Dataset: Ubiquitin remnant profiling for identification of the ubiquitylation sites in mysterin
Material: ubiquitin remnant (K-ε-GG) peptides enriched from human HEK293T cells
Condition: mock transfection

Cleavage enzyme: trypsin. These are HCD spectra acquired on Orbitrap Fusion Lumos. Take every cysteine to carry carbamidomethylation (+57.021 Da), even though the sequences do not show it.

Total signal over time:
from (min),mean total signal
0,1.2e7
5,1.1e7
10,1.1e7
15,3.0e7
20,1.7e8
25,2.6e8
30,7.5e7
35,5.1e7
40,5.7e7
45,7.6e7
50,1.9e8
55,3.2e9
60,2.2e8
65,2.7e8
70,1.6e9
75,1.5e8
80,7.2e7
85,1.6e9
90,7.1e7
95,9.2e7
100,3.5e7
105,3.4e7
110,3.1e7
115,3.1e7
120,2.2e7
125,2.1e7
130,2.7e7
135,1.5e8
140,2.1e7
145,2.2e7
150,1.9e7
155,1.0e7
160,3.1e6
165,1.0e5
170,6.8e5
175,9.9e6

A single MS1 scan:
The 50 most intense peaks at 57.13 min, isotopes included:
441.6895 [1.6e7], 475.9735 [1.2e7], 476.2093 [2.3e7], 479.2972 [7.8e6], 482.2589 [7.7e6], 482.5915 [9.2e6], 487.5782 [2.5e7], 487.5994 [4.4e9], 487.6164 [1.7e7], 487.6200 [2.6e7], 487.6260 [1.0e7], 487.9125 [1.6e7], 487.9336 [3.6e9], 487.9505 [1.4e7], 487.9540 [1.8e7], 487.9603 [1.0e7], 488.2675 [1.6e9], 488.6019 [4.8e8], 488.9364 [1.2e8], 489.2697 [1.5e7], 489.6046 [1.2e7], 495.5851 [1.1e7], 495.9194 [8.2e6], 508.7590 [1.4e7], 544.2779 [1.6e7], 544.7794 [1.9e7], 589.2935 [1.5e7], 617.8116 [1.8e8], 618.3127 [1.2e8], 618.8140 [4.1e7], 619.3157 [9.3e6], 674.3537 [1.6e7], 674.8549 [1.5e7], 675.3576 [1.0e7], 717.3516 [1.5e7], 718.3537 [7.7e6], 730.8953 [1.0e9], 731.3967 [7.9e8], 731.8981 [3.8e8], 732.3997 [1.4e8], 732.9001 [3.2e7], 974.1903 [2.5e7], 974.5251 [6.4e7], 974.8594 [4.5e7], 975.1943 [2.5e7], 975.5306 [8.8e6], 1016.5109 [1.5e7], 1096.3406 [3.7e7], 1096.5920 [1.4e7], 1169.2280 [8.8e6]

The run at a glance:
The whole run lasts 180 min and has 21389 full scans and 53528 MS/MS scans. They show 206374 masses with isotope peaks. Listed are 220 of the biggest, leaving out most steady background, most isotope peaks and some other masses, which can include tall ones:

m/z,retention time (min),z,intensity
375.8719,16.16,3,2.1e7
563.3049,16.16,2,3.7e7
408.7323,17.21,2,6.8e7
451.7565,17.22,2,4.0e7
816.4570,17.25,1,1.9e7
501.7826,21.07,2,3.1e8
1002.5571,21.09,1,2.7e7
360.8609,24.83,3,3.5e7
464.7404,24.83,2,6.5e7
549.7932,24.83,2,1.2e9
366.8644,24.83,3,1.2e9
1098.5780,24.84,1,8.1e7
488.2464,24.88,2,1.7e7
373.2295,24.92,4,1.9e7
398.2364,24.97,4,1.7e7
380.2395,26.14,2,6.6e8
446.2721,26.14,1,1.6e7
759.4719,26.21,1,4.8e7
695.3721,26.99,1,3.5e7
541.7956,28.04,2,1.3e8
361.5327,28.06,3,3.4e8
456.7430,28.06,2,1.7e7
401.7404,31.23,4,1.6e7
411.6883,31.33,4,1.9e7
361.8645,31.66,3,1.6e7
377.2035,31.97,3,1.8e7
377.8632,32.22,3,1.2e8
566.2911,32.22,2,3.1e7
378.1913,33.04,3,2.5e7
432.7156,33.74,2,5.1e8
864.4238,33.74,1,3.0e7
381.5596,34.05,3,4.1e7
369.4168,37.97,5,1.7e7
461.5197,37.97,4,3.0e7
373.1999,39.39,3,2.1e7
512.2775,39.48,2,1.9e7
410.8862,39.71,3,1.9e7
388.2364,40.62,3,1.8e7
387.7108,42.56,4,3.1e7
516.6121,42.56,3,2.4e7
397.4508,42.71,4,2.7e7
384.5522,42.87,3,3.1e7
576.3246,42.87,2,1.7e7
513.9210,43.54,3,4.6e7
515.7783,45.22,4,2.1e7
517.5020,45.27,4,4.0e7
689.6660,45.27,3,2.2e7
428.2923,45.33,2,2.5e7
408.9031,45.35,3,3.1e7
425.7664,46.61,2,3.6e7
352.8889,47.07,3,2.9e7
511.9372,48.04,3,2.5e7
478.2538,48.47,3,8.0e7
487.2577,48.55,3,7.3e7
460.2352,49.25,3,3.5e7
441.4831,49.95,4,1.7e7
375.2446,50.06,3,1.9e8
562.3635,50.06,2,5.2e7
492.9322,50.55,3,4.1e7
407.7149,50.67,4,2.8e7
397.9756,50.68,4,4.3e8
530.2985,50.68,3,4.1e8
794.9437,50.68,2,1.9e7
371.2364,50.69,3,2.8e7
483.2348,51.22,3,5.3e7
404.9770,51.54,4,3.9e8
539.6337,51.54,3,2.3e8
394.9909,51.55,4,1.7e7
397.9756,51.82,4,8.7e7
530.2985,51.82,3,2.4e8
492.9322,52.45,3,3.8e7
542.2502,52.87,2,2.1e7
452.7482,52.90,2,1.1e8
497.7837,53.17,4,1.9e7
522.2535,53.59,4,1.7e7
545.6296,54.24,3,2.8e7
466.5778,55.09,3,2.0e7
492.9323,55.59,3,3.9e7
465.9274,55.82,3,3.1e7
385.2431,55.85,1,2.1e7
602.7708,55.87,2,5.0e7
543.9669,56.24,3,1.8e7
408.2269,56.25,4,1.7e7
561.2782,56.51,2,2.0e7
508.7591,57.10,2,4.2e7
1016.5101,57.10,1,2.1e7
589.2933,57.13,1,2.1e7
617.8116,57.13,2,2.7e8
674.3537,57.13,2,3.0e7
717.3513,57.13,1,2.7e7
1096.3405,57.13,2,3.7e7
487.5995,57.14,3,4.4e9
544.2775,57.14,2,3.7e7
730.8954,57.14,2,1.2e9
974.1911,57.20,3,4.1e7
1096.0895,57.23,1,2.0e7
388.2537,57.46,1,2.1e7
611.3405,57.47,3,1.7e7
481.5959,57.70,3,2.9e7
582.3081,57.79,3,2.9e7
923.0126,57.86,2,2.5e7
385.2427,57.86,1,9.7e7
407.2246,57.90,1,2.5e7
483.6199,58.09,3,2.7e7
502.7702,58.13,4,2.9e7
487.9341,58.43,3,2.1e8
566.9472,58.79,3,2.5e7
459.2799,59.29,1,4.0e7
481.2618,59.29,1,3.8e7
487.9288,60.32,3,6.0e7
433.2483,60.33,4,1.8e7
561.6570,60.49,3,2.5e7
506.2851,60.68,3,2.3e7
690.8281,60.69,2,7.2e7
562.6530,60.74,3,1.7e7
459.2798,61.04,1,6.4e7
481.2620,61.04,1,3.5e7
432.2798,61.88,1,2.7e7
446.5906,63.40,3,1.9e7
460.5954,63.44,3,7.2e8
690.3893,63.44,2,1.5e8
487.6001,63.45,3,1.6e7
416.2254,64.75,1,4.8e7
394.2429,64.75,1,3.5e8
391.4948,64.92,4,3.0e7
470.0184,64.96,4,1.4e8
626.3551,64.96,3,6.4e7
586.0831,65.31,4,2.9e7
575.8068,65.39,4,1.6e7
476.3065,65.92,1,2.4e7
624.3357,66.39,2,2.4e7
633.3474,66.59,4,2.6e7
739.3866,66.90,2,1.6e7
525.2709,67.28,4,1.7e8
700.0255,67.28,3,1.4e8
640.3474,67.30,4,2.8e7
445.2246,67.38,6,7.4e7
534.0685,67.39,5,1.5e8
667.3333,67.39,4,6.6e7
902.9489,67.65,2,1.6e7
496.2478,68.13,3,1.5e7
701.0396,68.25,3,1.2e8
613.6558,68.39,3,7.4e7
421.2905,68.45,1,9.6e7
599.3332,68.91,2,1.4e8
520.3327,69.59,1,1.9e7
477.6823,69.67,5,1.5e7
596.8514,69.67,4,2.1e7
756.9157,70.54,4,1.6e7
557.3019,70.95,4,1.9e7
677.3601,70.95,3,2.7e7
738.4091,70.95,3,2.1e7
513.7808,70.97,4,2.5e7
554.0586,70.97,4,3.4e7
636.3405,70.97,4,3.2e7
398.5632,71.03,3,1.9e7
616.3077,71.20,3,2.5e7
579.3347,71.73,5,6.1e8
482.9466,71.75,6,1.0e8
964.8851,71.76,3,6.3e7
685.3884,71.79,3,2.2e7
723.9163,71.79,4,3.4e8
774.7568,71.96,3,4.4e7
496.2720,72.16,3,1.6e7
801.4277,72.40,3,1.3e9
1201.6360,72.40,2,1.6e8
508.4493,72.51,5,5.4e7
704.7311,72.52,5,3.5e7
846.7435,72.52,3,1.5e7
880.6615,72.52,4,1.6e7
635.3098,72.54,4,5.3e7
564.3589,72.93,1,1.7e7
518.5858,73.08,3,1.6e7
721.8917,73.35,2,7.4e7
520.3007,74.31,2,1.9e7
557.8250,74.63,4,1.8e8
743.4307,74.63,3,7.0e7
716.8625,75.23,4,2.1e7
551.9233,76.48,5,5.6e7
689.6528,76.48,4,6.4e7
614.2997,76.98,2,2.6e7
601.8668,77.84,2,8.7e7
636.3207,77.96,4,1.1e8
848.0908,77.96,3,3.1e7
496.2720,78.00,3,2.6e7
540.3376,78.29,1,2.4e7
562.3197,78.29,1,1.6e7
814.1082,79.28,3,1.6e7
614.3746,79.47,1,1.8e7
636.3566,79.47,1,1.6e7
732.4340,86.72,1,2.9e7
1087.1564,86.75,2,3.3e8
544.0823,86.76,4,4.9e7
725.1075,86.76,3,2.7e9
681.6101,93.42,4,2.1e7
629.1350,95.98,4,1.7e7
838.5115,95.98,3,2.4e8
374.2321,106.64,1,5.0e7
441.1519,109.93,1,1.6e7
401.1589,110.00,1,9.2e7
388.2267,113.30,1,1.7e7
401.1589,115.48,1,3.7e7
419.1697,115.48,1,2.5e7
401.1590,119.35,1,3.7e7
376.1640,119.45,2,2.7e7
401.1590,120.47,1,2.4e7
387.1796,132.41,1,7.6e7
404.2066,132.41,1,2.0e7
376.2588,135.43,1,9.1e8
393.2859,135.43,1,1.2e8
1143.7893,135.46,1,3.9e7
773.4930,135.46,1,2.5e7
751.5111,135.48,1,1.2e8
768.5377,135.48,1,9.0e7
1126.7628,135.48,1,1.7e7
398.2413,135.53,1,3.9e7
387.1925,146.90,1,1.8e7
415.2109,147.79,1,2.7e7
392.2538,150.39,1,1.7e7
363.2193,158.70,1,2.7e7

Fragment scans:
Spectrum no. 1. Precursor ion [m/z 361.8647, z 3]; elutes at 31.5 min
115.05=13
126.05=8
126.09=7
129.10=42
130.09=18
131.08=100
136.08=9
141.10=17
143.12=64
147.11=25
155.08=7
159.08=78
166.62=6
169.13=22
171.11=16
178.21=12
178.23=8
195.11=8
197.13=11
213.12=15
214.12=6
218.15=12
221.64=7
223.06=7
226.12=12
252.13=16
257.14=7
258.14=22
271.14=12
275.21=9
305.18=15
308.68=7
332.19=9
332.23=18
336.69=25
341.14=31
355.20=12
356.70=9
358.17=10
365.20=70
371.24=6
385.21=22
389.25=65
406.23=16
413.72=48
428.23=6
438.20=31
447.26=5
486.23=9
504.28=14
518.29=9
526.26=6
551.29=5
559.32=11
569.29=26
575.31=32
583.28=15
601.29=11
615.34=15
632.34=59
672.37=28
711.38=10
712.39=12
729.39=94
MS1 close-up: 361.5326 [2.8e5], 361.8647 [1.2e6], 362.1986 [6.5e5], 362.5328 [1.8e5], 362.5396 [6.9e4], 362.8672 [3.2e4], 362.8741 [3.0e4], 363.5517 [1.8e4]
Interpretation: SAVPPGADK[+114.0429]K (99%)
From: Small ribosomal subunit protein eS10 (RPS10, P46783)
Matched peaks:
- 131.08: a2
- 729.39: y6
- 159.08: b2
- 365.20: y6++
- 389.25: y2
- 143.12: int(AV-CO)
- 632.34: y5
- 413.72: y7++
- 129.10: y1-H2O
- 575.31: y4
- 341.14: int(PGAD)
- 438.20: int(PPGAD)
- 147.11: y1
- 258.14: b3
- 169.13: int(VP-CO)
- 130.09: y1-NH3
- 252.13: int(PPG)
- 171.11: int(AV)
- 583.28: int(PGADK[+114.0429])
- 504.28: y3
- 226.12: int(PGA)
- 355.20: b4
- 197.13: int(VP)
- 711.38: y6-H2O
- 358.17: int(DK[+114.0429])
- 486.23: int(GADK[+114.0429])
- 195.11: int(PP)
- 155.08: int(PG)
- 371.24: y2-H2O

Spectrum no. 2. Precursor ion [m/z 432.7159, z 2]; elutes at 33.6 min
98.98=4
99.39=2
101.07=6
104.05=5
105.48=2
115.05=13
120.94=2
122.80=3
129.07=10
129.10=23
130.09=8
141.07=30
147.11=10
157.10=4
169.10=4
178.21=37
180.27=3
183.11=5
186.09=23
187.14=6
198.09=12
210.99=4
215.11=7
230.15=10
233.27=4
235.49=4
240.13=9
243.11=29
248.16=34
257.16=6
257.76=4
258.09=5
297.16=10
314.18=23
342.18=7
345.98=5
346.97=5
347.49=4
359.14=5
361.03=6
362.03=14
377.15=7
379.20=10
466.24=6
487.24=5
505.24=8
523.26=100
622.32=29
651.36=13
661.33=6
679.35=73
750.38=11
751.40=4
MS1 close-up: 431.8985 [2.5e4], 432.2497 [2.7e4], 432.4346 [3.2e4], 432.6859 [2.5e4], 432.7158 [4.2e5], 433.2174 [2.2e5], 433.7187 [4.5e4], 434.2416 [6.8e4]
Interpretation: GGAGVGSMTK (99%)
From: Small ribosomal subunit protein eS19 (RPS19, P39019)
Matched peaks:
- 523.26: y5
- 679.35: y7
- 248.16: y2
- 622.32: y6
- 243.11: b4
- 186.09: b3
- 129.10: y1-H2O
- 314.18: a5
- 115.05: b2
- 750.38: y8
- 379.20: y3
- 129.07: int(GA)
- 230.15: y2-H2O
- 147.11: y1
- 130.09: y1-NH3
- 505.24: y5-H2O
- 215.11: a4
- 377.15: int(GSMT)
- 342.18: b5
- 466.24: y4
- 101.07: int(GA-CO)
- 661.33: y7-H2O
- 104.05: imm M
- 157.10: int(GV)

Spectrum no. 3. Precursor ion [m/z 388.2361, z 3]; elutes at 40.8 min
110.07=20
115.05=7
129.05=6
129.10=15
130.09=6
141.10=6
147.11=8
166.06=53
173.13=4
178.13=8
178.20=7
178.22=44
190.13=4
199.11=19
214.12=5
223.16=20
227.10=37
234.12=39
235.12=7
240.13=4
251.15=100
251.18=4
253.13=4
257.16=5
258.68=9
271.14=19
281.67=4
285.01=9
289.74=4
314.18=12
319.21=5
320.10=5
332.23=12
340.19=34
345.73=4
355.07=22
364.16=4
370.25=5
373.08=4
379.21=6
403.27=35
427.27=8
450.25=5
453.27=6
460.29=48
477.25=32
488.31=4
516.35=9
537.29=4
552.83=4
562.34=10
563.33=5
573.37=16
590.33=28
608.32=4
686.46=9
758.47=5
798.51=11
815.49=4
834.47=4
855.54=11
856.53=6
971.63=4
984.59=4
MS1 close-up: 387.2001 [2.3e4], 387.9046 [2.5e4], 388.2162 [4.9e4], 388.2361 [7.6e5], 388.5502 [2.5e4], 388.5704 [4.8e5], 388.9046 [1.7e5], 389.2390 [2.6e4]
Interpretation: IHPELLAK[+114.0429]K (99%)
From: Core histone macro-H2A.1 (MACROH2A1, O75367) (or a close relative)
Matched peaks:
- 251.15: b2
- 460.29: y3
- 340.19: int(PEL)
- 477.25: b4
- 590.33: b5
- 110.07: imm H
- 223.16: a2
- 573.37: y4
- 129.10: y1-H2O
- 562.34: a5
- 686.46: y5
- 427.27: int(LAK[+114.0429])
- 147.11: y1
- 453.27: int(PELL)
- 130.09: y1-NH3
- 364.16: int(HPE)

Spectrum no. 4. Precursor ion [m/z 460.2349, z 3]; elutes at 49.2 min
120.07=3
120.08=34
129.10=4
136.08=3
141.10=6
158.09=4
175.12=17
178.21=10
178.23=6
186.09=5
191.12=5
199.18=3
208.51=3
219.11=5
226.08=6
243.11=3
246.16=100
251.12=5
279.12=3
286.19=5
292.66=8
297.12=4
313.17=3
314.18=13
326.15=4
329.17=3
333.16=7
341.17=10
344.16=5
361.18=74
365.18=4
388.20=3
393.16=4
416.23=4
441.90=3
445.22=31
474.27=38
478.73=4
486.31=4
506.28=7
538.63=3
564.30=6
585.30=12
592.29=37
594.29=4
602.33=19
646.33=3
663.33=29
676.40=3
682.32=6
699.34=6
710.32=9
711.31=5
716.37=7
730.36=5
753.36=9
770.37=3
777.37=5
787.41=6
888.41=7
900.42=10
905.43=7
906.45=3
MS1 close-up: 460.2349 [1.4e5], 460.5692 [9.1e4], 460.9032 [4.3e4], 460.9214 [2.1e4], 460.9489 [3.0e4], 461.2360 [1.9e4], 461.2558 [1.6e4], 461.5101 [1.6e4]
Interpretation: K[+114.0429]AMFANQLDAR (99%)
From: Fanconi anemia group I protein (FANCI, Q9NVI1)
Matched peaks:
- 246.16: y2
- 361.18: y3
- 474.27: y4
- 592.29: b4
- 120.08: imm F
- 445.22: b3
- 663.33: b5
- 602.33: y5
- 175.12: y1
- 314.18: b2
- 585.30: y5-NH3
- 292.66: y5-H2O++
- 716.37: y6
- 905.43: b7
- 333.16: int(FAN)
- 888.41: b7-NH3
- 787.41: y7
- 564.30: a4
- 699.34: y6-NH3
- 191.12: int(FA-CO)
- 251.12: int(MF-CO)
- 286.19: a2
- 219.11: int(FA)
- 777.37: b6
- 186.09: int(AN)
- 344.16: y3-NH3
- 158.09: y1-NH3
- 279.12: int(MF)

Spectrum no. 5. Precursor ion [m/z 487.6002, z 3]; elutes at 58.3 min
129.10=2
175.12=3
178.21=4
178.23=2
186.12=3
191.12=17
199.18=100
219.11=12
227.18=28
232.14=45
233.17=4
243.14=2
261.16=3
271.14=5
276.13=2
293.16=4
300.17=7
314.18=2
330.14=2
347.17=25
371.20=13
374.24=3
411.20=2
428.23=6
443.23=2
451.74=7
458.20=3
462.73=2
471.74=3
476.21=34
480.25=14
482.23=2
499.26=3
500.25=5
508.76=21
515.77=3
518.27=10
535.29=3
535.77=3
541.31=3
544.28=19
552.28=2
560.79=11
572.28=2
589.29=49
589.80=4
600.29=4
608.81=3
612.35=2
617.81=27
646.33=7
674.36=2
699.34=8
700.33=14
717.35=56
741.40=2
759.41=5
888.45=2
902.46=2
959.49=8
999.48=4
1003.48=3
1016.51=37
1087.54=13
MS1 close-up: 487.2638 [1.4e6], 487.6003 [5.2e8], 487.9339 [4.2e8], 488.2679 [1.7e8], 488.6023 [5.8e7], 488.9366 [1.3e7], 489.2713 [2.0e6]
Interpretation: LIFAGK[+114.0429]QLEDGR (99%)
From: Ubiquitin-ribosomal protein eS31 fusion protein (RPS27A, P62979) (or a close relative)
Matched peaks:
- 199.18: a2
- 717.35: y6
- 589.29: y5
- 232.14: y2
- 1016.51: y8
- 476.21: y4
- 227.18: b2
- 617.81: y10++
- 347.17: y3
- 508.76: y8++
- 544.28: y9++
- 191.12: int(FA-CO)
- 700.33: y6-NH3
- 480.25: y7++
- 1087.54: y9
- 371.20: int(K[+114.0429]Q)
- 219.11: int(FA)
- 518.27: int(FAGK[+114.0429])
- 699.34: y6-H2O
- 959.49: y7
- 300.17: int(GK[+114.0429])
- 428.23: int(GK[+114.0429]Q)
- 500.25: y8-NH3++
- 233.17: int(IF-CO)
- 999.48: y8-NH3
- 261.16: int(IF)
- 175.12: y1
- 541.31: int(GK[+114.0429]QL)
- 535.77: y9-NH3++
- 471.74: y7-NH3++
- 608.81: y10-H2O++
- 458.20: y4-H2O
- 374.24: b3
- 499.26: int(AGK[+114.0429]Q)
- 276.13: int(FAG)
- 674.36: y11++
- 330.14: y3-NH3

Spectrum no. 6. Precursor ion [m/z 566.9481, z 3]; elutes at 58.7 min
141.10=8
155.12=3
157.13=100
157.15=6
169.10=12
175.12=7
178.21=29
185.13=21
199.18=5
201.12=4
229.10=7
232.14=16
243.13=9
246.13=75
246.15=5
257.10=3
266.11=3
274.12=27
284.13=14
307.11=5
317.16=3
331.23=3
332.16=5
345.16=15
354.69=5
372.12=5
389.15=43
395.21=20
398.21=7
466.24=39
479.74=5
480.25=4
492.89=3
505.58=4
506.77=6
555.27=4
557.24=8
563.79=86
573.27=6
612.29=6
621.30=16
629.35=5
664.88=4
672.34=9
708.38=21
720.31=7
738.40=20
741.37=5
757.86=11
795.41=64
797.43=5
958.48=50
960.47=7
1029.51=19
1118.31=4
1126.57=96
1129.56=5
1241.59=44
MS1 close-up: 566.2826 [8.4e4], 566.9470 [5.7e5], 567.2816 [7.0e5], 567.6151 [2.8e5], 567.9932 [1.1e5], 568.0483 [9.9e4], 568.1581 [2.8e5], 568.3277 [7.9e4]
Interpretation: AICIDPAYSK[+114.0429]AYGR (99%)
From: Small glutamine-rich tetratricopeptide repeat-containing protein alpha (SGTA, O43765)
Matched peaks:
- 157.13: a2
- 1126.57: y9
- 563.79: y9++
- 246.13: int(IC-CO)
- 795.41: y6
- 958.48: y7
- 1241.59: y10
- 389.15: int(CID)
- 466.24: y4
- 274.12: int(IC)
- 708.38: y5
- 185.13: b2
- 395.21: y3
- 1029.51: y8
- 232.14: y2
- 621.30: y10++
- 345.16: b3
- 284.13: int(DPA)
- 169.10: int(PA)
- 757.86: y12++
- 141.10: int(PA-CO)
- 175.12: y1
- 398.21: y6++
- 573.27: b5
- 612.29: y10-H2O++
- 332.16: int(PAY)
- 479.74: y7++
- 354.69: y5++
- 741.37: b7
- 505.58: y12+++
- 317.16: a3

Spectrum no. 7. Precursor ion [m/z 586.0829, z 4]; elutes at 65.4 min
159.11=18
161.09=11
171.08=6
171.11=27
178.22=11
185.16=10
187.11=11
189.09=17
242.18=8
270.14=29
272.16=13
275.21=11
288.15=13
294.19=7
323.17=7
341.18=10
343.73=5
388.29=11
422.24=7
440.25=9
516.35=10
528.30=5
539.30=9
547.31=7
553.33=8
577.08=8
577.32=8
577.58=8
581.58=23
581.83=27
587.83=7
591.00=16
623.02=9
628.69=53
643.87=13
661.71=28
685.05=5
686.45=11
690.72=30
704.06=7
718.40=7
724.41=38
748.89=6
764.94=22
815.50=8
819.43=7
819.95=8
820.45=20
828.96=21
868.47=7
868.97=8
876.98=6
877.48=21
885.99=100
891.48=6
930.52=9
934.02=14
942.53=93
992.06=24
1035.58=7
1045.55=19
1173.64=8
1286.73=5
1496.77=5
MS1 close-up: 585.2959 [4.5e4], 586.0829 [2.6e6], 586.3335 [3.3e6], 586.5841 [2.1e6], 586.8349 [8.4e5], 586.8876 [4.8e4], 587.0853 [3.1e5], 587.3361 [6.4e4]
Interpretation: GLTSVINQK[+114.0429]LKDDEVAQLKK (99%)
From: L-lactate dehydrogenase B chain (LDHB, P07195)
Matched peaks:
- 885.99: y14++
- 942.53: y15++
- 628.69: y15+++
- 724.41: y18+++
- 690.72: y17+++
- 270.14: int(TSV-H2O)
- 661.71: y16+++
- 581.83: precursor-NH3++++
- 171.11: b2
- 992.06: y16++
- 581.58: precursor-H2O++++
- 764.94: y12++
- 828.96: y13++
- 877.48: y14-NH3++
- 820.45: y13-NH3++
- 1045.55: y9
- 159.11: int(SV-CO)
- 189.09: int(TS)
- 591.00: y14+++
- 934.02: y15-NH3++
- 288.15: int(TSV)
- 643.87: y11++
- 272.16: b3
- 275.21: y2
- 686.45: y6
- 161.09: int(TS-CO)
- 388.29: y3
- 187.11: int(SV)
- 516.35: y4
- 341.18: b4-H2O
- 440.25: b5-H2O
- 930.52: y8
- 553.33: b6-H2O
- 815.50: y7
- 868.97: b15-H2O++
- 242.18: int(LK)
- 1173.64: y10
- 294.19: y5++
- 819.43: b14-H2O++
- 1035.58: y17++
- 876.98: y14-H2O++
- 171.08: int(TS-H2O)
- 1286.73: y11
- 343.73: y6++
- 528.30: b9++

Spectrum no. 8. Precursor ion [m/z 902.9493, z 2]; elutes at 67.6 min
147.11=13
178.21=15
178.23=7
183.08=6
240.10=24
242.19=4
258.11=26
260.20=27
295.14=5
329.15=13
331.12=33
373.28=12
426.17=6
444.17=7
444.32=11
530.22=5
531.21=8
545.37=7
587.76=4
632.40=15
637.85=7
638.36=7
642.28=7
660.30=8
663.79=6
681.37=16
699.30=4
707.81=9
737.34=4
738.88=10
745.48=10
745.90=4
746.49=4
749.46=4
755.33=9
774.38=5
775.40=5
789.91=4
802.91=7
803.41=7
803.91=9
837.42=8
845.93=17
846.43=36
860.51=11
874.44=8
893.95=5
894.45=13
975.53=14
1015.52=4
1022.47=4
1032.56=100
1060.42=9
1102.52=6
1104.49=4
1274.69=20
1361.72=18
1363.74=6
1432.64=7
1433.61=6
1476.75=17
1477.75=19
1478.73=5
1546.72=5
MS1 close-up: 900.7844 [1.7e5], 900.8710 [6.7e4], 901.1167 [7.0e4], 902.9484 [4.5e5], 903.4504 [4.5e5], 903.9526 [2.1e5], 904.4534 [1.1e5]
Interpretation: [+42.0106]-ASGADSK[+114.0429]GDDLSTAILK (99%)
From: Transitional endoplasmic reticulum ATPase (VCP, P55072)
Matched peaks:
- 1032.56: y10
- 846.43: y16++
- 331.12: int(SGAD)
- 260.20: y2
- 258.11: b3
- 240.10: b3-H2O
- 1274.69: y11
- 1477.75: y13 iso1
- 1361.72: y12
- 1476.75: y13
- 681.37: y12++
- 632.40: y6
- 975.53: y9
- 894.45: precursor-NH3++
- 147.11: y1
- 329.15: b4
- 373.28: y3
- 444.32: y4
- 860.51: y8
- 738.88: y13++
- 745.48: y7
- 803.91: y15++ iso2
- 1060.42: b10
- 755.33: b7-H2O
- 707.81: b14-H2O++
- 837.42: y16-H2O++
- 531.21: b6
- 803.41: y15++ iso1
- 638.36: y11++ iso1
- 444.17: b5
- 1432.64: b14
- 802.91: y15++
- 545.37: y5
- 637.85: y11++
- 426.17: b5-H2O
- 183.08: b2-H2O
- 893.95: precursor-H2O++
- 530.22: int(K[+114.0429]GDD)
- 1015.52: y10-NH3
- 242.19: y2-H2O

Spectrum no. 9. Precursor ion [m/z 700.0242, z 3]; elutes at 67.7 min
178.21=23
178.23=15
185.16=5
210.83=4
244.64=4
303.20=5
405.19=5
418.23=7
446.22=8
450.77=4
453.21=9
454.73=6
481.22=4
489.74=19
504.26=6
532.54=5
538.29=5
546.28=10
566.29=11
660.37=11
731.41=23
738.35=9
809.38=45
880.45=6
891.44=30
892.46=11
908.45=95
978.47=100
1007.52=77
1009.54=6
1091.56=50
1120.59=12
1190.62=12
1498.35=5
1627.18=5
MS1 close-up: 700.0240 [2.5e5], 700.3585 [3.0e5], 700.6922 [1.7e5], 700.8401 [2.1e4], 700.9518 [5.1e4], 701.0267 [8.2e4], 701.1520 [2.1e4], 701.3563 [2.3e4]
Interpretation: DLSHIGDAVVISCAK[+114.0429]DGVK (99%)
From: Proliferating cell nuclear antigen (PCNA, P12004)
Matched peaks:
- 978.47: y8
- 908.45: b9
- 1007.52: b10
- 1091.56: y9
- 809.38: b8
- 891.44: y7
- 731.41: y6
- 489.74: y8++
- 1120.59: b11
- 1190.62: y10
- 660.37: y5
- 566.29: b5
- 546.28: y9++
- 738.35: b7
- 453.21: b4
- 446.22: y7++
- 418.23: y4
- 504.26: b10++
- 454.73: b9++
- 405.19: b8++
- 303.20: y3
- 481.22: y8-NH3++

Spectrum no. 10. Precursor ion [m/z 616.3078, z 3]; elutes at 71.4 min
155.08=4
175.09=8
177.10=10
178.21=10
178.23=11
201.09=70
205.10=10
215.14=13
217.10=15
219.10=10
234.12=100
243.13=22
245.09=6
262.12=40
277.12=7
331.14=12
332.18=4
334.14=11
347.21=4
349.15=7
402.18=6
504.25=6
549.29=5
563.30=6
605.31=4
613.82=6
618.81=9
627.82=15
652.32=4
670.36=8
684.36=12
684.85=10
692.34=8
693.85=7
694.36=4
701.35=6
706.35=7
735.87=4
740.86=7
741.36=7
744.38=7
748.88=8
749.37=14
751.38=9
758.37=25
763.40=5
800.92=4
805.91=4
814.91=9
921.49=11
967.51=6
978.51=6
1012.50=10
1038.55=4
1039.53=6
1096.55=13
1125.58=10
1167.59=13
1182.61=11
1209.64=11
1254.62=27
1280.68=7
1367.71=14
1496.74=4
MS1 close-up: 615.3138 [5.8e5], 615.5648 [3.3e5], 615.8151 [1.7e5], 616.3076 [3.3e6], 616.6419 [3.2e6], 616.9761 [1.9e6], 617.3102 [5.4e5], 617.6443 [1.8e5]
Interpretation: NFSAGGHK[+114.0429]VGLGFELEA (90%)
From: Non-selective voltage-gated ion channel VDAC3 (VDAC3, Q9Y277)
Matched peaks:
- 234.12: a2
- 201.09: y2-H2O
- 262.12: b2
- 758.37: b14++
- 243.13: int(EL)
- 749.37: b14-H2O++
- 215.14: int(EL-CO)
- 331.14: b3-H2O
- 1182.61: b11
- 334.14: int(GFE)
- 684.85: b13-H2O++
- 177.10: int(GF-CO)
- 205.10: int(GF)
- 219.10: y2
- 1012.50: b9
- 814.91: b15++
- 693.85: b13++
- 277.12: int(FE)
- 349.15: b3
- 402.18: b4-H2O
- 245.09: b2-NH3
- 332.18: y3
- 805.91: b15-H2O++

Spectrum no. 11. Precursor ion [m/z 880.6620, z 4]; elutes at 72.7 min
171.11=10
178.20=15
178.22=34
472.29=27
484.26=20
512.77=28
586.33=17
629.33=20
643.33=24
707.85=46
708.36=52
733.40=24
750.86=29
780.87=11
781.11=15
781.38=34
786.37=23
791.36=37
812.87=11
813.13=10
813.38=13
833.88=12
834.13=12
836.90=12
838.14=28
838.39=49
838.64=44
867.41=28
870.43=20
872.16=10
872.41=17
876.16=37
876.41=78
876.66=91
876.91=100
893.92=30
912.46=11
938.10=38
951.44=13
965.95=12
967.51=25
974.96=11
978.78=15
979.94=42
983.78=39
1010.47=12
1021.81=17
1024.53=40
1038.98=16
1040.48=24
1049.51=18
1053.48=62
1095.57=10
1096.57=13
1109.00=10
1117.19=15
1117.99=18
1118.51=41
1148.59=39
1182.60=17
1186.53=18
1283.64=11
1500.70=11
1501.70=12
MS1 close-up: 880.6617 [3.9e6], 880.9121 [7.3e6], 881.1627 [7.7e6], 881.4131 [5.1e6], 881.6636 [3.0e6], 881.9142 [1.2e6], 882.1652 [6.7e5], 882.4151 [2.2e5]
Interpretation: GLTEGLHGFHVHEFGDNTAGCTSAGPHFNPLSR (99%)
From: Superoxide dismutase [Cu-Zn] (SOD1, P00441)
Matched peaks:
- 876.91: precursor-NH3++++ iso2
- 876.66: precursor-NH3++++ iso1
- 876.41: precursor-NH3++++
- 1053.48: y20++
- 838.39: y31++++ iso1
- 707.85: b13++
- 838.64: y31++++ iso2
- 979.94: y19++
- 1118.51: y21++ iso1
- 1024.53: y9
- 983.78: y27+++
- 1148.59: b11
- 938.10: y26+++
- 876.16: precursor-H2O++++
- 791.36: y22+++
- 781.38: b14++
- 893.92: y17++
- 750.86: y14++
- 838.14: y31++++
- 867.41: b16++
- 512.77: y9++
- 472.29: y4
- 967.51: y8
- 733.40: y6
- 1040.48: y29+++
- 643.33: b12++
- 786.37: y15++
- 484.26: y8++
- 1117.99: y21++
- 1049.51: b10
- 1186.53: y22++
- 1182.60: y11
- 586.33: y5
- 1038.98: b20++
- 1117.19: y31+++
- 978.78: b28+++
- 1096.57: y10 iso1
- 951.44: y18++
- 813.38: y30++++ iso2
- 836.90: y16++
- 1010.47: b19++
- 965.95: b18-H2O++
- 1501.70: y14 iso1
- 974.96: b18++
- 912.46: b9
- 1283.64: y12
- 1500.70: y14
- 812.87: y30++++
- 1095.57: y10
- 171.11: b2
- 813.13: y30++++ iso1
- 1109.00: y21-H2O++

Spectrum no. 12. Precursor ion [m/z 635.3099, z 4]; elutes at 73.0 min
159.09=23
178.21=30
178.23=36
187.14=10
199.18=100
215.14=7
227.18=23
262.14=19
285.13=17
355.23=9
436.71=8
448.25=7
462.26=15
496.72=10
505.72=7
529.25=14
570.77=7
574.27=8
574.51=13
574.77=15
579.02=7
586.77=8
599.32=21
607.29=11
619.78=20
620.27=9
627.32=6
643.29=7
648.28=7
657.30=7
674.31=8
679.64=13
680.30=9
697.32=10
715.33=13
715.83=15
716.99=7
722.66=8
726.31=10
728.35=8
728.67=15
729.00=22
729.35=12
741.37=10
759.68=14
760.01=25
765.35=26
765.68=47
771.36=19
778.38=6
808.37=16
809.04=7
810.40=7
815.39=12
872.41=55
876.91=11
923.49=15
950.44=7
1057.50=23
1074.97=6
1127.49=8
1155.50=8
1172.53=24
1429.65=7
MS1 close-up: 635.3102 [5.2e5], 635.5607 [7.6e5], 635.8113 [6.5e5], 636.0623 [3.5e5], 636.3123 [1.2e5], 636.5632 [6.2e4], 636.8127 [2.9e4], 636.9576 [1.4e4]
Interpretation: LIQFHFHWGSLDGQGSEHTVDK (99%)
From: Carbonic anhydrase 2 (CA2, P00918)
Matched peaks:
- 199.18: a2
- 872.41: y8
- 1172.53: y11
- 1057.50: y10
- 227.18: b2
- 159.09: imm W
- 729.00: y19+++ iso1
- 599.32: y5
- 262.14: y2
- 771.36: y20+++
- 285.13: int(FH)
- 808.37: y15++
- 462.26: y4
- 728.67: y19+++
- 923.49: b7
- 715.83: y14++ iso1
- 529.25: y10++
- 715.33: y14++
- 679.64: y18+++
- 815.39: y7
- 876.91: y16++
- 741.37: b12++
- 355.23: b3
- 436.71: y8++
- 586.77: y11++
- 1155.50: y11-NH3
- 728.35: y6
- 1429.65: y14
- 643.29: y12++
- 950.44: y17++
- 809.04: y21+++
- 627.32: b10++

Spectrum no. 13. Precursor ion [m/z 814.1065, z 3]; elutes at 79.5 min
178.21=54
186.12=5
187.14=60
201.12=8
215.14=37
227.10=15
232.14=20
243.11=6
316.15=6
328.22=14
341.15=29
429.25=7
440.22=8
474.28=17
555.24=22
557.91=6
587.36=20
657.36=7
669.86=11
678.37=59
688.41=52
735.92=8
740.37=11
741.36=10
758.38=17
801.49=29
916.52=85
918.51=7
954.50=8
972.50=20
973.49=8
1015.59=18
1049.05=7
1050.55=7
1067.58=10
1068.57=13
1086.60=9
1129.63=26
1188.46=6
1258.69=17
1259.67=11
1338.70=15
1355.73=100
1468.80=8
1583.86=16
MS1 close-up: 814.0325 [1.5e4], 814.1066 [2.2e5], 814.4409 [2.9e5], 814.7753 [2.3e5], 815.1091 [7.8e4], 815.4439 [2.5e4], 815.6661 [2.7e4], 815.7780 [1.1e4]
Interpretation: TILSNQTVDIPENVDITLK[+114.0429]GR (99%)
From: Large ribosomal subunit protein uL6 (RPL9, P32969)
Matched peaks:
- 1355.73: y11
- 916.52: y7
- 187.14: a2
- 678.37: y11++
- 688.41: y5
- 215.14: b2
- 341.15: int(PEN)
- 801.49: y6
- 1129.63: y9
- 555.24: int(PENVD)
- 972.50: b9
- 232.14: y2
- 587.36: y4
- 1015.59: y8
- 1258.69: y10
- 474.28: y3
- 1338.70: y11-NH3
- 227.10: int(PE)
- 328.22: b3
- 1068.57: b10-NH3
- 669.86: y11-NH3++
- 1067.58: b10-H2O
- 440.22: int(PENV)
- 201.12: int(LS)
- 954.50: b9-H2O
- 1468.80: y12
- 657.36: b6
- 316.15: int(TVD)
- 243.11: int(NQ)

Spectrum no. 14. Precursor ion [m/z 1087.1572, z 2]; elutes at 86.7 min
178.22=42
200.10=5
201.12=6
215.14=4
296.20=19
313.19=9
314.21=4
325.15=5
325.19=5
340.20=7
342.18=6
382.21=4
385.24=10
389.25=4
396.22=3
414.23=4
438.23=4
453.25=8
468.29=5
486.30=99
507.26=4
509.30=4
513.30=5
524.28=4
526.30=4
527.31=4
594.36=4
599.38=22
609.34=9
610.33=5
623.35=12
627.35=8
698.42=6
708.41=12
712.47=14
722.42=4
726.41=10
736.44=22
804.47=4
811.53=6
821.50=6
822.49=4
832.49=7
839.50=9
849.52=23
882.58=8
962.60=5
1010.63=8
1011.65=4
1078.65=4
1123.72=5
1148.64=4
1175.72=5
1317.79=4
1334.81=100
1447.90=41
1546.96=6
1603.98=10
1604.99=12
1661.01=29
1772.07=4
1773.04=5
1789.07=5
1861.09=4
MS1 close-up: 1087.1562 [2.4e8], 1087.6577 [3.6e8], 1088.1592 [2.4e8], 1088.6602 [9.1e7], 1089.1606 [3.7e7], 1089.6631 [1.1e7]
Interpretation: VTIAQGGVLPNIQAVLLPK[+114.0429]K (98%)
From: Histone H2AX (H2AX, P16104) (or a close relative)
Matched peaks:
- 1334.81: y11
- 486.30: y3
- 1447.90: y12
- 1661.01: y15
- 599.38: y4
- 296.20: b3-H2O
- 712.47: y5
- 708.41: b8-H2O
- 623.35: int(PNIQAV)
- 1604.99: y14 iso1
- 726.41: b8
- 385.24: b4
- 1603.98: y14
- 609.34: b7-H2O
- 839.50: b9
- 313.19: int(IAQ)
- 453.25: int(PNIQ)
- 882.58: y7
- 1010.63: y8
- 627.35: b7
- 340.20: int(PK[+114.0429])
- 811.53: y6
- 201.12: b2
- 1546.96: y13
- 342.18: int(QGGV)
- 698.42: a8
- 1123.72: y9
- 325.19: int(LPN)
- 468.29: y3-H2O
- 200.10: int(AQ)
- 1789.07: y16
- 513.30: b5
- 1317.79: y11-NH3
- 822.49: y15-NH3++
- 1078.65: precursor-NH3++
- 414.23: int(TIAQ)
- 215.14: int(TI)
- 524.28: int(PNIQA)
- 389.25: y2
- 314.21: b3

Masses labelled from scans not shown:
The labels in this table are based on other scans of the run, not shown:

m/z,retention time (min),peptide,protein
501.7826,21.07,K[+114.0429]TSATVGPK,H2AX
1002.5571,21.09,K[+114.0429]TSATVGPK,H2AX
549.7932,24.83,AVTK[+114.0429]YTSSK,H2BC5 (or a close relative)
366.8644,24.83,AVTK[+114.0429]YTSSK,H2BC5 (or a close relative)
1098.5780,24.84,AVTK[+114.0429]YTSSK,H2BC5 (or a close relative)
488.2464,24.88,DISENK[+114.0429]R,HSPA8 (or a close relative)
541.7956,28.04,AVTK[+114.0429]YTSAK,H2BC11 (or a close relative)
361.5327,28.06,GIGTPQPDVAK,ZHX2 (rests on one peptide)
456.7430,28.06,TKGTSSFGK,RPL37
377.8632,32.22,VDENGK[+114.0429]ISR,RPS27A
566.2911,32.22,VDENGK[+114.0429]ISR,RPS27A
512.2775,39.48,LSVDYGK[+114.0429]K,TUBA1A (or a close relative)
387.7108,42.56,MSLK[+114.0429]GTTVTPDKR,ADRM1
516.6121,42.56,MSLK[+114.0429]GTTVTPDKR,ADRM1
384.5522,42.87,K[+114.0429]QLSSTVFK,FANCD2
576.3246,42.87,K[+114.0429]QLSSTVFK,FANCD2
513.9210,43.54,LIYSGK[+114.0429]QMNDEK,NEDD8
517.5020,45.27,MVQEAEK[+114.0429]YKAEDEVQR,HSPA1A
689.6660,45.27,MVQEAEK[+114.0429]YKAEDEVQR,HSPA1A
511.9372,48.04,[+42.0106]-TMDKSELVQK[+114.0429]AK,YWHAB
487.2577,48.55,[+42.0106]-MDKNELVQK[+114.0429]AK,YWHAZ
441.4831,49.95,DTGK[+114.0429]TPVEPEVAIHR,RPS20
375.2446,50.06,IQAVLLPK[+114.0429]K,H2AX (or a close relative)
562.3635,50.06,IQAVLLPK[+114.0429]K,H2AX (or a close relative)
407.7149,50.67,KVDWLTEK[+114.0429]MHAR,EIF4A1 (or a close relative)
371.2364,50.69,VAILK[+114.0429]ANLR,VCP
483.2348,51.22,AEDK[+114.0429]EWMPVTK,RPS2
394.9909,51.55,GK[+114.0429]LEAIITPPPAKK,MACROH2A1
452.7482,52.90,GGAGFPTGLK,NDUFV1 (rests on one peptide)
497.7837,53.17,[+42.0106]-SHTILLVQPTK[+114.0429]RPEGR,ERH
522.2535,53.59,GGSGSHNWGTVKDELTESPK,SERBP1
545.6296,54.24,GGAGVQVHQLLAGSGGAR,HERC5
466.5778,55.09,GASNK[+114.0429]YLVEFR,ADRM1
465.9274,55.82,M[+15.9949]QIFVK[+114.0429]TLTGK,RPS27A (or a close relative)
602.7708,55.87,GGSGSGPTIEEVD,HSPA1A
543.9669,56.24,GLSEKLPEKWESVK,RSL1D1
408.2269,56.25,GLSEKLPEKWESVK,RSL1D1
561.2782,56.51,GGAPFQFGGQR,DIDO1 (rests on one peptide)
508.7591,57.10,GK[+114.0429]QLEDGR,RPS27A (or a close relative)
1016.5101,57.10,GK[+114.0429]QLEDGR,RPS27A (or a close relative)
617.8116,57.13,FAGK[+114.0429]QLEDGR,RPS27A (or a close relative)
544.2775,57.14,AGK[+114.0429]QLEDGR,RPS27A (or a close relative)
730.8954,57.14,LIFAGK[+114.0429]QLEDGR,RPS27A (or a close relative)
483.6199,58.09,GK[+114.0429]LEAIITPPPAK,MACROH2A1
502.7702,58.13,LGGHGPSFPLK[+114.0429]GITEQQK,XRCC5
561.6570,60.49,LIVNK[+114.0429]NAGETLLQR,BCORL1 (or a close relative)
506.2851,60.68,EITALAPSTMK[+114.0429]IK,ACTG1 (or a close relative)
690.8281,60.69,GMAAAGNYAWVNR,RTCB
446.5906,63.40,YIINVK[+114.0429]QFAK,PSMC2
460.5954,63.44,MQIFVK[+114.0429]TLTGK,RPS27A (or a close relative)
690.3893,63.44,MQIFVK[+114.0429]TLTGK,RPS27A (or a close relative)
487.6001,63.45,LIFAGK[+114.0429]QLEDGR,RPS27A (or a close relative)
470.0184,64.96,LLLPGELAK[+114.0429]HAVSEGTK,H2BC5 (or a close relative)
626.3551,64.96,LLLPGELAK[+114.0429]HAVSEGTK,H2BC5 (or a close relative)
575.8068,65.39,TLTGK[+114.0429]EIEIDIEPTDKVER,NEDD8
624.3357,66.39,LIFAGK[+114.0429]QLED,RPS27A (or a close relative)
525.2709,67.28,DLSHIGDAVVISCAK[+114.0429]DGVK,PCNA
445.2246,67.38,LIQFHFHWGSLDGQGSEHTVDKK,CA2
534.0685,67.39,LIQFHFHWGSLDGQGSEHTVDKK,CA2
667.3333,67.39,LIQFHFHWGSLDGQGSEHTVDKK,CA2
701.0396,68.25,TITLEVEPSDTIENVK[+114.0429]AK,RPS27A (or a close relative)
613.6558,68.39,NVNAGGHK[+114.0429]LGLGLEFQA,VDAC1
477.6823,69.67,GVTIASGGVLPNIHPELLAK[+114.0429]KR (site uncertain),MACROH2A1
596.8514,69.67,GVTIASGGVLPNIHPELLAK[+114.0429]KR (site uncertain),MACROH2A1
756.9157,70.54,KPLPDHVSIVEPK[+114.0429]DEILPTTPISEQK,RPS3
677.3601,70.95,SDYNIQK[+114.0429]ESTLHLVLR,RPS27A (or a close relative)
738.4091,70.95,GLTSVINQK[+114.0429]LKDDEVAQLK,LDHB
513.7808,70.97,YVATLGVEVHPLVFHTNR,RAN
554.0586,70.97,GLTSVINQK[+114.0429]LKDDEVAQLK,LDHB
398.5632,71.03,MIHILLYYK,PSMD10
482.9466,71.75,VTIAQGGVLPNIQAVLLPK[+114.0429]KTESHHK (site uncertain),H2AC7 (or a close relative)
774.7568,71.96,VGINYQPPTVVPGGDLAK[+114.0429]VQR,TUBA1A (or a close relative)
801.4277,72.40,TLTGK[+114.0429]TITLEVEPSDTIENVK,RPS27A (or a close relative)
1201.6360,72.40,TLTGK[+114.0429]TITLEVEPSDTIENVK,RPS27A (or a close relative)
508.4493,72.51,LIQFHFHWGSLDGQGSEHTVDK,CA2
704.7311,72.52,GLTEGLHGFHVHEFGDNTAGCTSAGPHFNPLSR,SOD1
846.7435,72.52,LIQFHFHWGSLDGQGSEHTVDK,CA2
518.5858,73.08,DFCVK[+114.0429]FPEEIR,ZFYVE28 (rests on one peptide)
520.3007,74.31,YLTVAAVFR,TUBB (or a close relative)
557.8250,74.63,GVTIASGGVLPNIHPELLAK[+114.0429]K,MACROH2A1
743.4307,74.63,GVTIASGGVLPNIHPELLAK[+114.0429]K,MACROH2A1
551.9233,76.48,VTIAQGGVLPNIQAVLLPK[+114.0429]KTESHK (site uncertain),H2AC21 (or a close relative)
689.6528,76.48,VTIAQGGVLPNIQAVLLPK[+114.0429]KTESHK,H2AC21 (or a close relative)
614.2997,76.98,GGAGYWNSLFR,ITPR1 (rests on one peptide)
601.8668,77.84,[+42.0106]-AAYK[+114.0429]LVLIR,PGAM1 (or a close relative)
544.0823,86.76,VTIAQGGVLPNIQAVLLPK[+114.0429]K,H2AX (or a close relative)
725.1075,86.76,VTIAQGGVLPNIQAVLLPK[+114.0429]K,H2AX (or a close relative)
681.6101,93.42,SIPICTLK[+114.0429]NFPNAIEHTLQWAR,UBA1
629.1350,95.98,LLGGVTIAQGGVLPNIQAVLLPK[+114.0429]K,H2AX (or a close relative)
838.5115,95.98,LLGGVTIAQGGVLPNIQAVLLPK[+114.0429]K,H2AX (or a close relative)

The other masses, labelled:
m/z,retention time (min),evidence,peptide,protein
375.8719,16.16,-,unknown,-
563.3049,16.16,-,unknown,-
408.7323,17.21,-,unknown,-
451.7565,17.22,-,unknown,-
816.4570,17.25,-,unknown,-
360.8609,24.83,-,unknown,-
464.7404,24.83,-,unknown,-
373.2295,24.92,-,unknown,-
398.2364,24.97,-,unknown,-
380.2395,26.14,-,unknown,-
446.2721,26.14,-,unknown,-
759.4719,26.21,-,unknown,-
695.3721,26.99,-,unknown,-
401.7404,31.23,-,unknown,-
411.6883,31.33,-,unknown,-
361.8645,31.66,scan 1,SAVPPGADK[+114.0429]K,RPS10
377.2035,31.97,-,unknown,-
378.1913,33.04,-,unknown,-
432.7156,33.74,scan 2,GGAGVGSMTK,RPS19
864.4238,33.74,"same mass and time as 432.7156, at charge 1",GGAGVGSMTK,RPS19
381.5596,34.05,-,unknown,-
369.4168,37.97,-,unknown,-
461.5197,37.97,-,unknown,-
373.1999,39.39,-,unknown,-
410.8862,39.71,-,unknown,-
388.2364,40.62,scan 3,IHPELLAK[+114.0429]K,MACROH2A1 (or a close relative)
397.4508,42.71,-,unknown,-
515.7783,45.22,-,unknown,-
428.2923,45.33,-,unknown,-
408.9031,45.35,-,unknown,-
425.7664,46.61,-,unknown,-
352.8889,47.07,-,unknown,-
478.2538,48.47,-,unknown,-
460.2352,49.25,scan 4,K[+114.0429]AMFANQLDAR,FANCI
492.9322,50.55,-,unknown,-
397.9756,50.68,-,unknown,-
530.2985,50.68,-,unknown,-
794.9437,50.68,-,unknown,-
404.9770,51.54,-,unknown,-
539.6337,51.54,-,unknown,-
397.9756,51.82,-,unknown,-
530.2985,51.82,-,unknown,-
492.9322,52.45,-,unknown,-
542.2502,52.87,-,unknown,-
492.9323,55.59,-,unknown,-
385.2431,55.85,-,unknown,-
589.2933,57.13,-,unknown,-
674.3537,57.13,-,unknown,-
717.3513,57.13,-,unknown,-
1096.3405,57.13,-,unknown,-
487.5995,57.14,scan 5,LIFAGK[+114.0429]QLEDGR,RPS27A (or a close relative)
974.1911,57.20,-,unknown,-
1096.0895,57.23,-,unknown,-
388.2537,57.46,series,"probably a PEG-type polymer or detergent, in a series with steps of C2H4O",-
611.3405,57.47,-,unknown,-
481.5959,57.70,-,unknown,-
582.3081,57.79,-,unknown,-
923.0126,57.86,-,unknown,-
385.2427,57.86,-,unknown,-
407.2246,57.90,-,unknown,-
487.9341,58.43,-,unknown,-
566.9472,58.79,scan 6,AICIDPAYSK[+114.0429]AYGR,SGTA
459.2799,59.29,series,"probably a PEG-type polymer or detergent, in a series with steps of C2H4O",-
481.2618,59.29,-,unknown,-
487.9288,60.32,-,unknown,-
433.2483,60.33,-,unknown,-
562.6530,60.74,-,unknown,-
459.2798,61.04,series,"probably a PEG-type polymer or detergent, in a series with steps of C2H4O",-
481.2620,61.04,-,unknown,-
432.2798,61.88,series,"probably a PEG-type polymer or detergent, in a series with steps of C2H4O",-
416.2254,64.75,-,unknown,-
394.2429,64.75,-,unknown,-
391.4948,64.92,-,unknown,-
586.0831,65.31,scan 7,GLTSVINQK[+114.0429]LKDDEVAQLKK,LDHB
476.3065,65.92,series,"probably a PEG-type polymer or detergent, in a series with steps of C2H4O",-
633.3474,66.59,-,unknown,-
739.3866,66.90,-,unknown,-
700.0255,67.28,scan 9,DLSHIGDAVVISCAK[+114.0429]DGVK,PCNA
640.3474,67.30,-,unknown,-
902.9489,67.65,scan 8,[+42.0106]-ASGADSK[+114.0429]GDDLSTAILK,VCP
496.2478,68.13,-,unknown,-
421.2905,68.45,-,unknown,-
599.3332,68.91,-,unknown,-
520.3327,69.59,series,"probably a PEG-type polymer or detergent, in a series with steps of C2H4O",-
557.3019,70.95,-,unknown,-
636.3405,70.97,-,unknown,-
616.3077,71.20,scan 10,NFSAGGHK[+114.0429]VGLGFELEA,VDAC3
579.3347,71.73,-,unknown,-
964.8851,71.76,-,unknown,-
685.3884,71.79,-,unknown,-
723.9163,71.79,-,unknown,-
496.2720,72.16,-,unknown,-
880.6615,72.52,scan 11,GLTEGLHGFHVHEFGDNTAGCTSAGPHFNPLSR,SOD1
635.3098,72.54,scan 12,LIQFHFHWGSLDGQGSEHTVDK,CA2
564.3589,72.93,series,"probably a PEG-type polymer or detergent, in a series with steps of C2H4O",-
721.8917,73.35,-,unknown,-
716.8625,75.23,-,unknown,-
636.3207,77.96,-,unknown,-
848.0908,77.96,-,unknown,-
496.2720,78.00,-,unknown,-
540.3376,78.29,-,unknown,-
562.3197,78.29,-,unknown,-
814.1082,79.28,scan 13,TILSNQTVDIPENVDITLK[+114.0429]GR,RPL9
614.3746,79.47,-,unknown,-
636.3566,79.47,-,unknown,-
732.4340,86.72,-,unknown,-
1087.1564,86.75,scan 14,VTIAQGGVLPNIQAVLLPK[+114.0429]K,H2AX (or a close relative)
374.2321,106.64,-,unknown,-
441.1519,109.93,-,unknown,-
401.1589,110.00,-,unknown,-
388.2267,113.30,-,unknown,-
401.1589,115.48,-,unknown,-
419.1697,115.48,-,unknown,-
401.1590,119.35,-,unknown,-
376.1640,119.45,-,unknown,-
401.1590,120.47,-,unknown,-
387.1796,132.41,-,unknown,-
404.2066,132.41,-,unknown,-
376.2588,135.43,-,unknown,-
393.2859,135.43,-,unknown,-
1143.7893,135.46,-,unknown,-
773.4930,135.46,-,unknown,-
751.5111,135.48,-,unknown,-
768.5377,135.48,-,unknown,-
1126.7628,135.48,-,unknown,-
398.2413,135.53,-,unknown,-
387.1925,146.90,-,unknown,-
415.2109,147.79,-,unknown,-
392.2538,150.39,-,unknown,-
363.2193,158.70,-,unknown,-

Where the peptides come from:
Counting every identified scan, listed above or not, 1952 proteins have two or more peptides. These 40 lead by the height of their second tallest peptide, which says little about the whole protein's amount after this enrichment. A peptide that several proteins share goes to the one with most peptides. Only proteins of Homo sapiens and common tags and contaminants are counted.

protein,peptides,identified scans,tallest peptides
"Ubiquitin-ribosomal protein eS31 fusion protein (RPS27A, P62979)",44,528,4.4e9 1.3e9 1.2e9
"Histone H2B type 1-D (H2BC5, P58876)",20,68,1.2e9 4.0e8 1.4e8
"Histone H2AX (H2AX, P16104)",25,181,2.7e9 3.1e8 2.4e8
"Carbonic anhydrase 2 (CA2, P00918)",12,93,1.5e8 5.4e7 2.3e6
"Heat shock 70 kDa protein 1A (HSPA1A, P0DMV8)",41,100,5.0e7 4.0e7 1.3e7
"L-lactate dehydrogenase B chain (LDHB, P07195)",15,25,3.4e7 2.9e7 5.1e6
"Core histone macro-H2A.1 (MACROH2A1, O75367)",19,74,1.8e8 2.7e7 2.1e7
"Tubulin alpha-1A chain (TUBA1A, Q71U36) (or a close relative)",36,131,4.4e7 2.4e7 1.9e7
"Proteasomal ubiquitin receptor ADRM1 (ADRM1, Q16186)",8,21,3.1e7 2.0e7 4.7e6
"Heat shock cognate 71 kDa protein (HSPA8, P11142)",43,89,1.1e8 1.7e7 1.4e7
"Transitional endoplasmic reticulum ATPase (VCP, P55072)",36,76,2.8e7 1.6e7 1.2e7
"Ubiquitin-like protein NEDD8 (NEDD8, Q15843)",12,43,4.6e7 1.6e7 9.5e6
"Histone H2B type 1-J (H2BC11, P06899) (or a close relative)",5,40,1.3e8 1.6e7 1.9e6
"14-3-3 protein zeta/delta (YWHAZ, P63104)",19,35,7.3e7 1.5e7 6.6e6
"SERPINE1 mRNA-binding protein 1 (SERBP1, Q8NC51)",10,22,1.7e7 1.5e7 4.4e5
"Hsc70-interacting protein (ST13, P50502) (or a close relative)",7,12,4.4e7 1.4e7 2.7e6
"Serine protease 1 (PRSS1, P00760, Bos taurus), a common contaminant",6,17,1.4e7 1.3e7 6.9e6
"Tubulin beta chain (TUBB, P07437)",28,104,1.9e7 1.2e7 6.9e6
"Small ribosomal subunit protein uS10 (RPS20, P60866)",9,17,1.7e7 1.2e7 8.8e6
"Histone H3.3 (H3-3A, P84243)",12,21,1.3e7 1.1e7 1.1e7
"Small ribosomal subunit protein uS5 (RPS2, P15880)",16,37,5.3e7 1.0e7 4.0e6
"14-3-3 protein beta/alpha (YWHAB, P31946)",8,17,2.5e7 1.0e7 2.5e6
"Secretory carrier-associated membrane protein 3 (SCAMP3, O14828)",7,17,2.0e7 9.8e6 2.2e6
"Actin, cytoplasmic 2 (ACTG1, P63261)",29,86,2.3e7 8.8e6 7.4e6
"Transmembrane and ubiquitin-like domain-containing protein 1 (TMUB1, Q9BVT8)",2,10,1.4e7 8.7e6
"Elongation factor 1-alpha 1 (EEF1A1, P68104) (or a close relative)",37,247,1.2e7 8.6e6 7.4e6
"Proliferating cell nuclear antigen (PCNA, P12004)",15,42,1.7e8 8.4e6 2.1e6
"Proteasome subunit alpha type-6 (PSMA6, P60900)",9,18,8.9e6 8.0e6 7.1e5
"Eukaryotic initiation factor 4A-I (EIF4A1, P60842)",26,75,2.8e7 7.9e6 4.7e6
"Histone H1.2 (H1-2, P16403)",23,44,1.2e7 7.9e6 6.3e6
"Ubiquitin-like modifier-activating enzyme 1 (UBA1, P22314)",29,107,2.1e7 7.6e6 3.8e6
"Histone H4 (H4C1, P62805)",12,33,7.6e6 7.6e6 4.4e6
"Protein S100-A11 (S100A11, P31949)",5,9,1.2e7 7.5e6 4.2e6
"Small ubiquitin-related modifier 2 (SUMO2, P61956)",10,27,8.7e6 7.2e6 6.8e6
"14-3-3 protein epsilon (YWHAE, P62258)",21,37,8.0e6 7.1e6 6.0e6
"Ubiquitin-conjugating enzyme E2 N (UBE2N, P61088)",6,13,9.4e6 7.1e6 7.1e6
"E3 ubiquitin-protein ligase RNF5 (RNF5, Q99942)",5,26,1.4e7 6.8e6 5.6e6
"E3 ubiquitin-protein ligase ARIH1 (ARIH1, Q9Y4X5)",5,21,8.5e6 6.7e6 2.7e5
"MORC family CW-type zinc finger protein 3 (MORC3, Q14149)",15,21,6.7e6 6.1e6 7.0e5
"Poly [ADP-ribose] polymerase 1 (PARP1, P09874)",64,106,5.8e6 5.5e6 4.6e6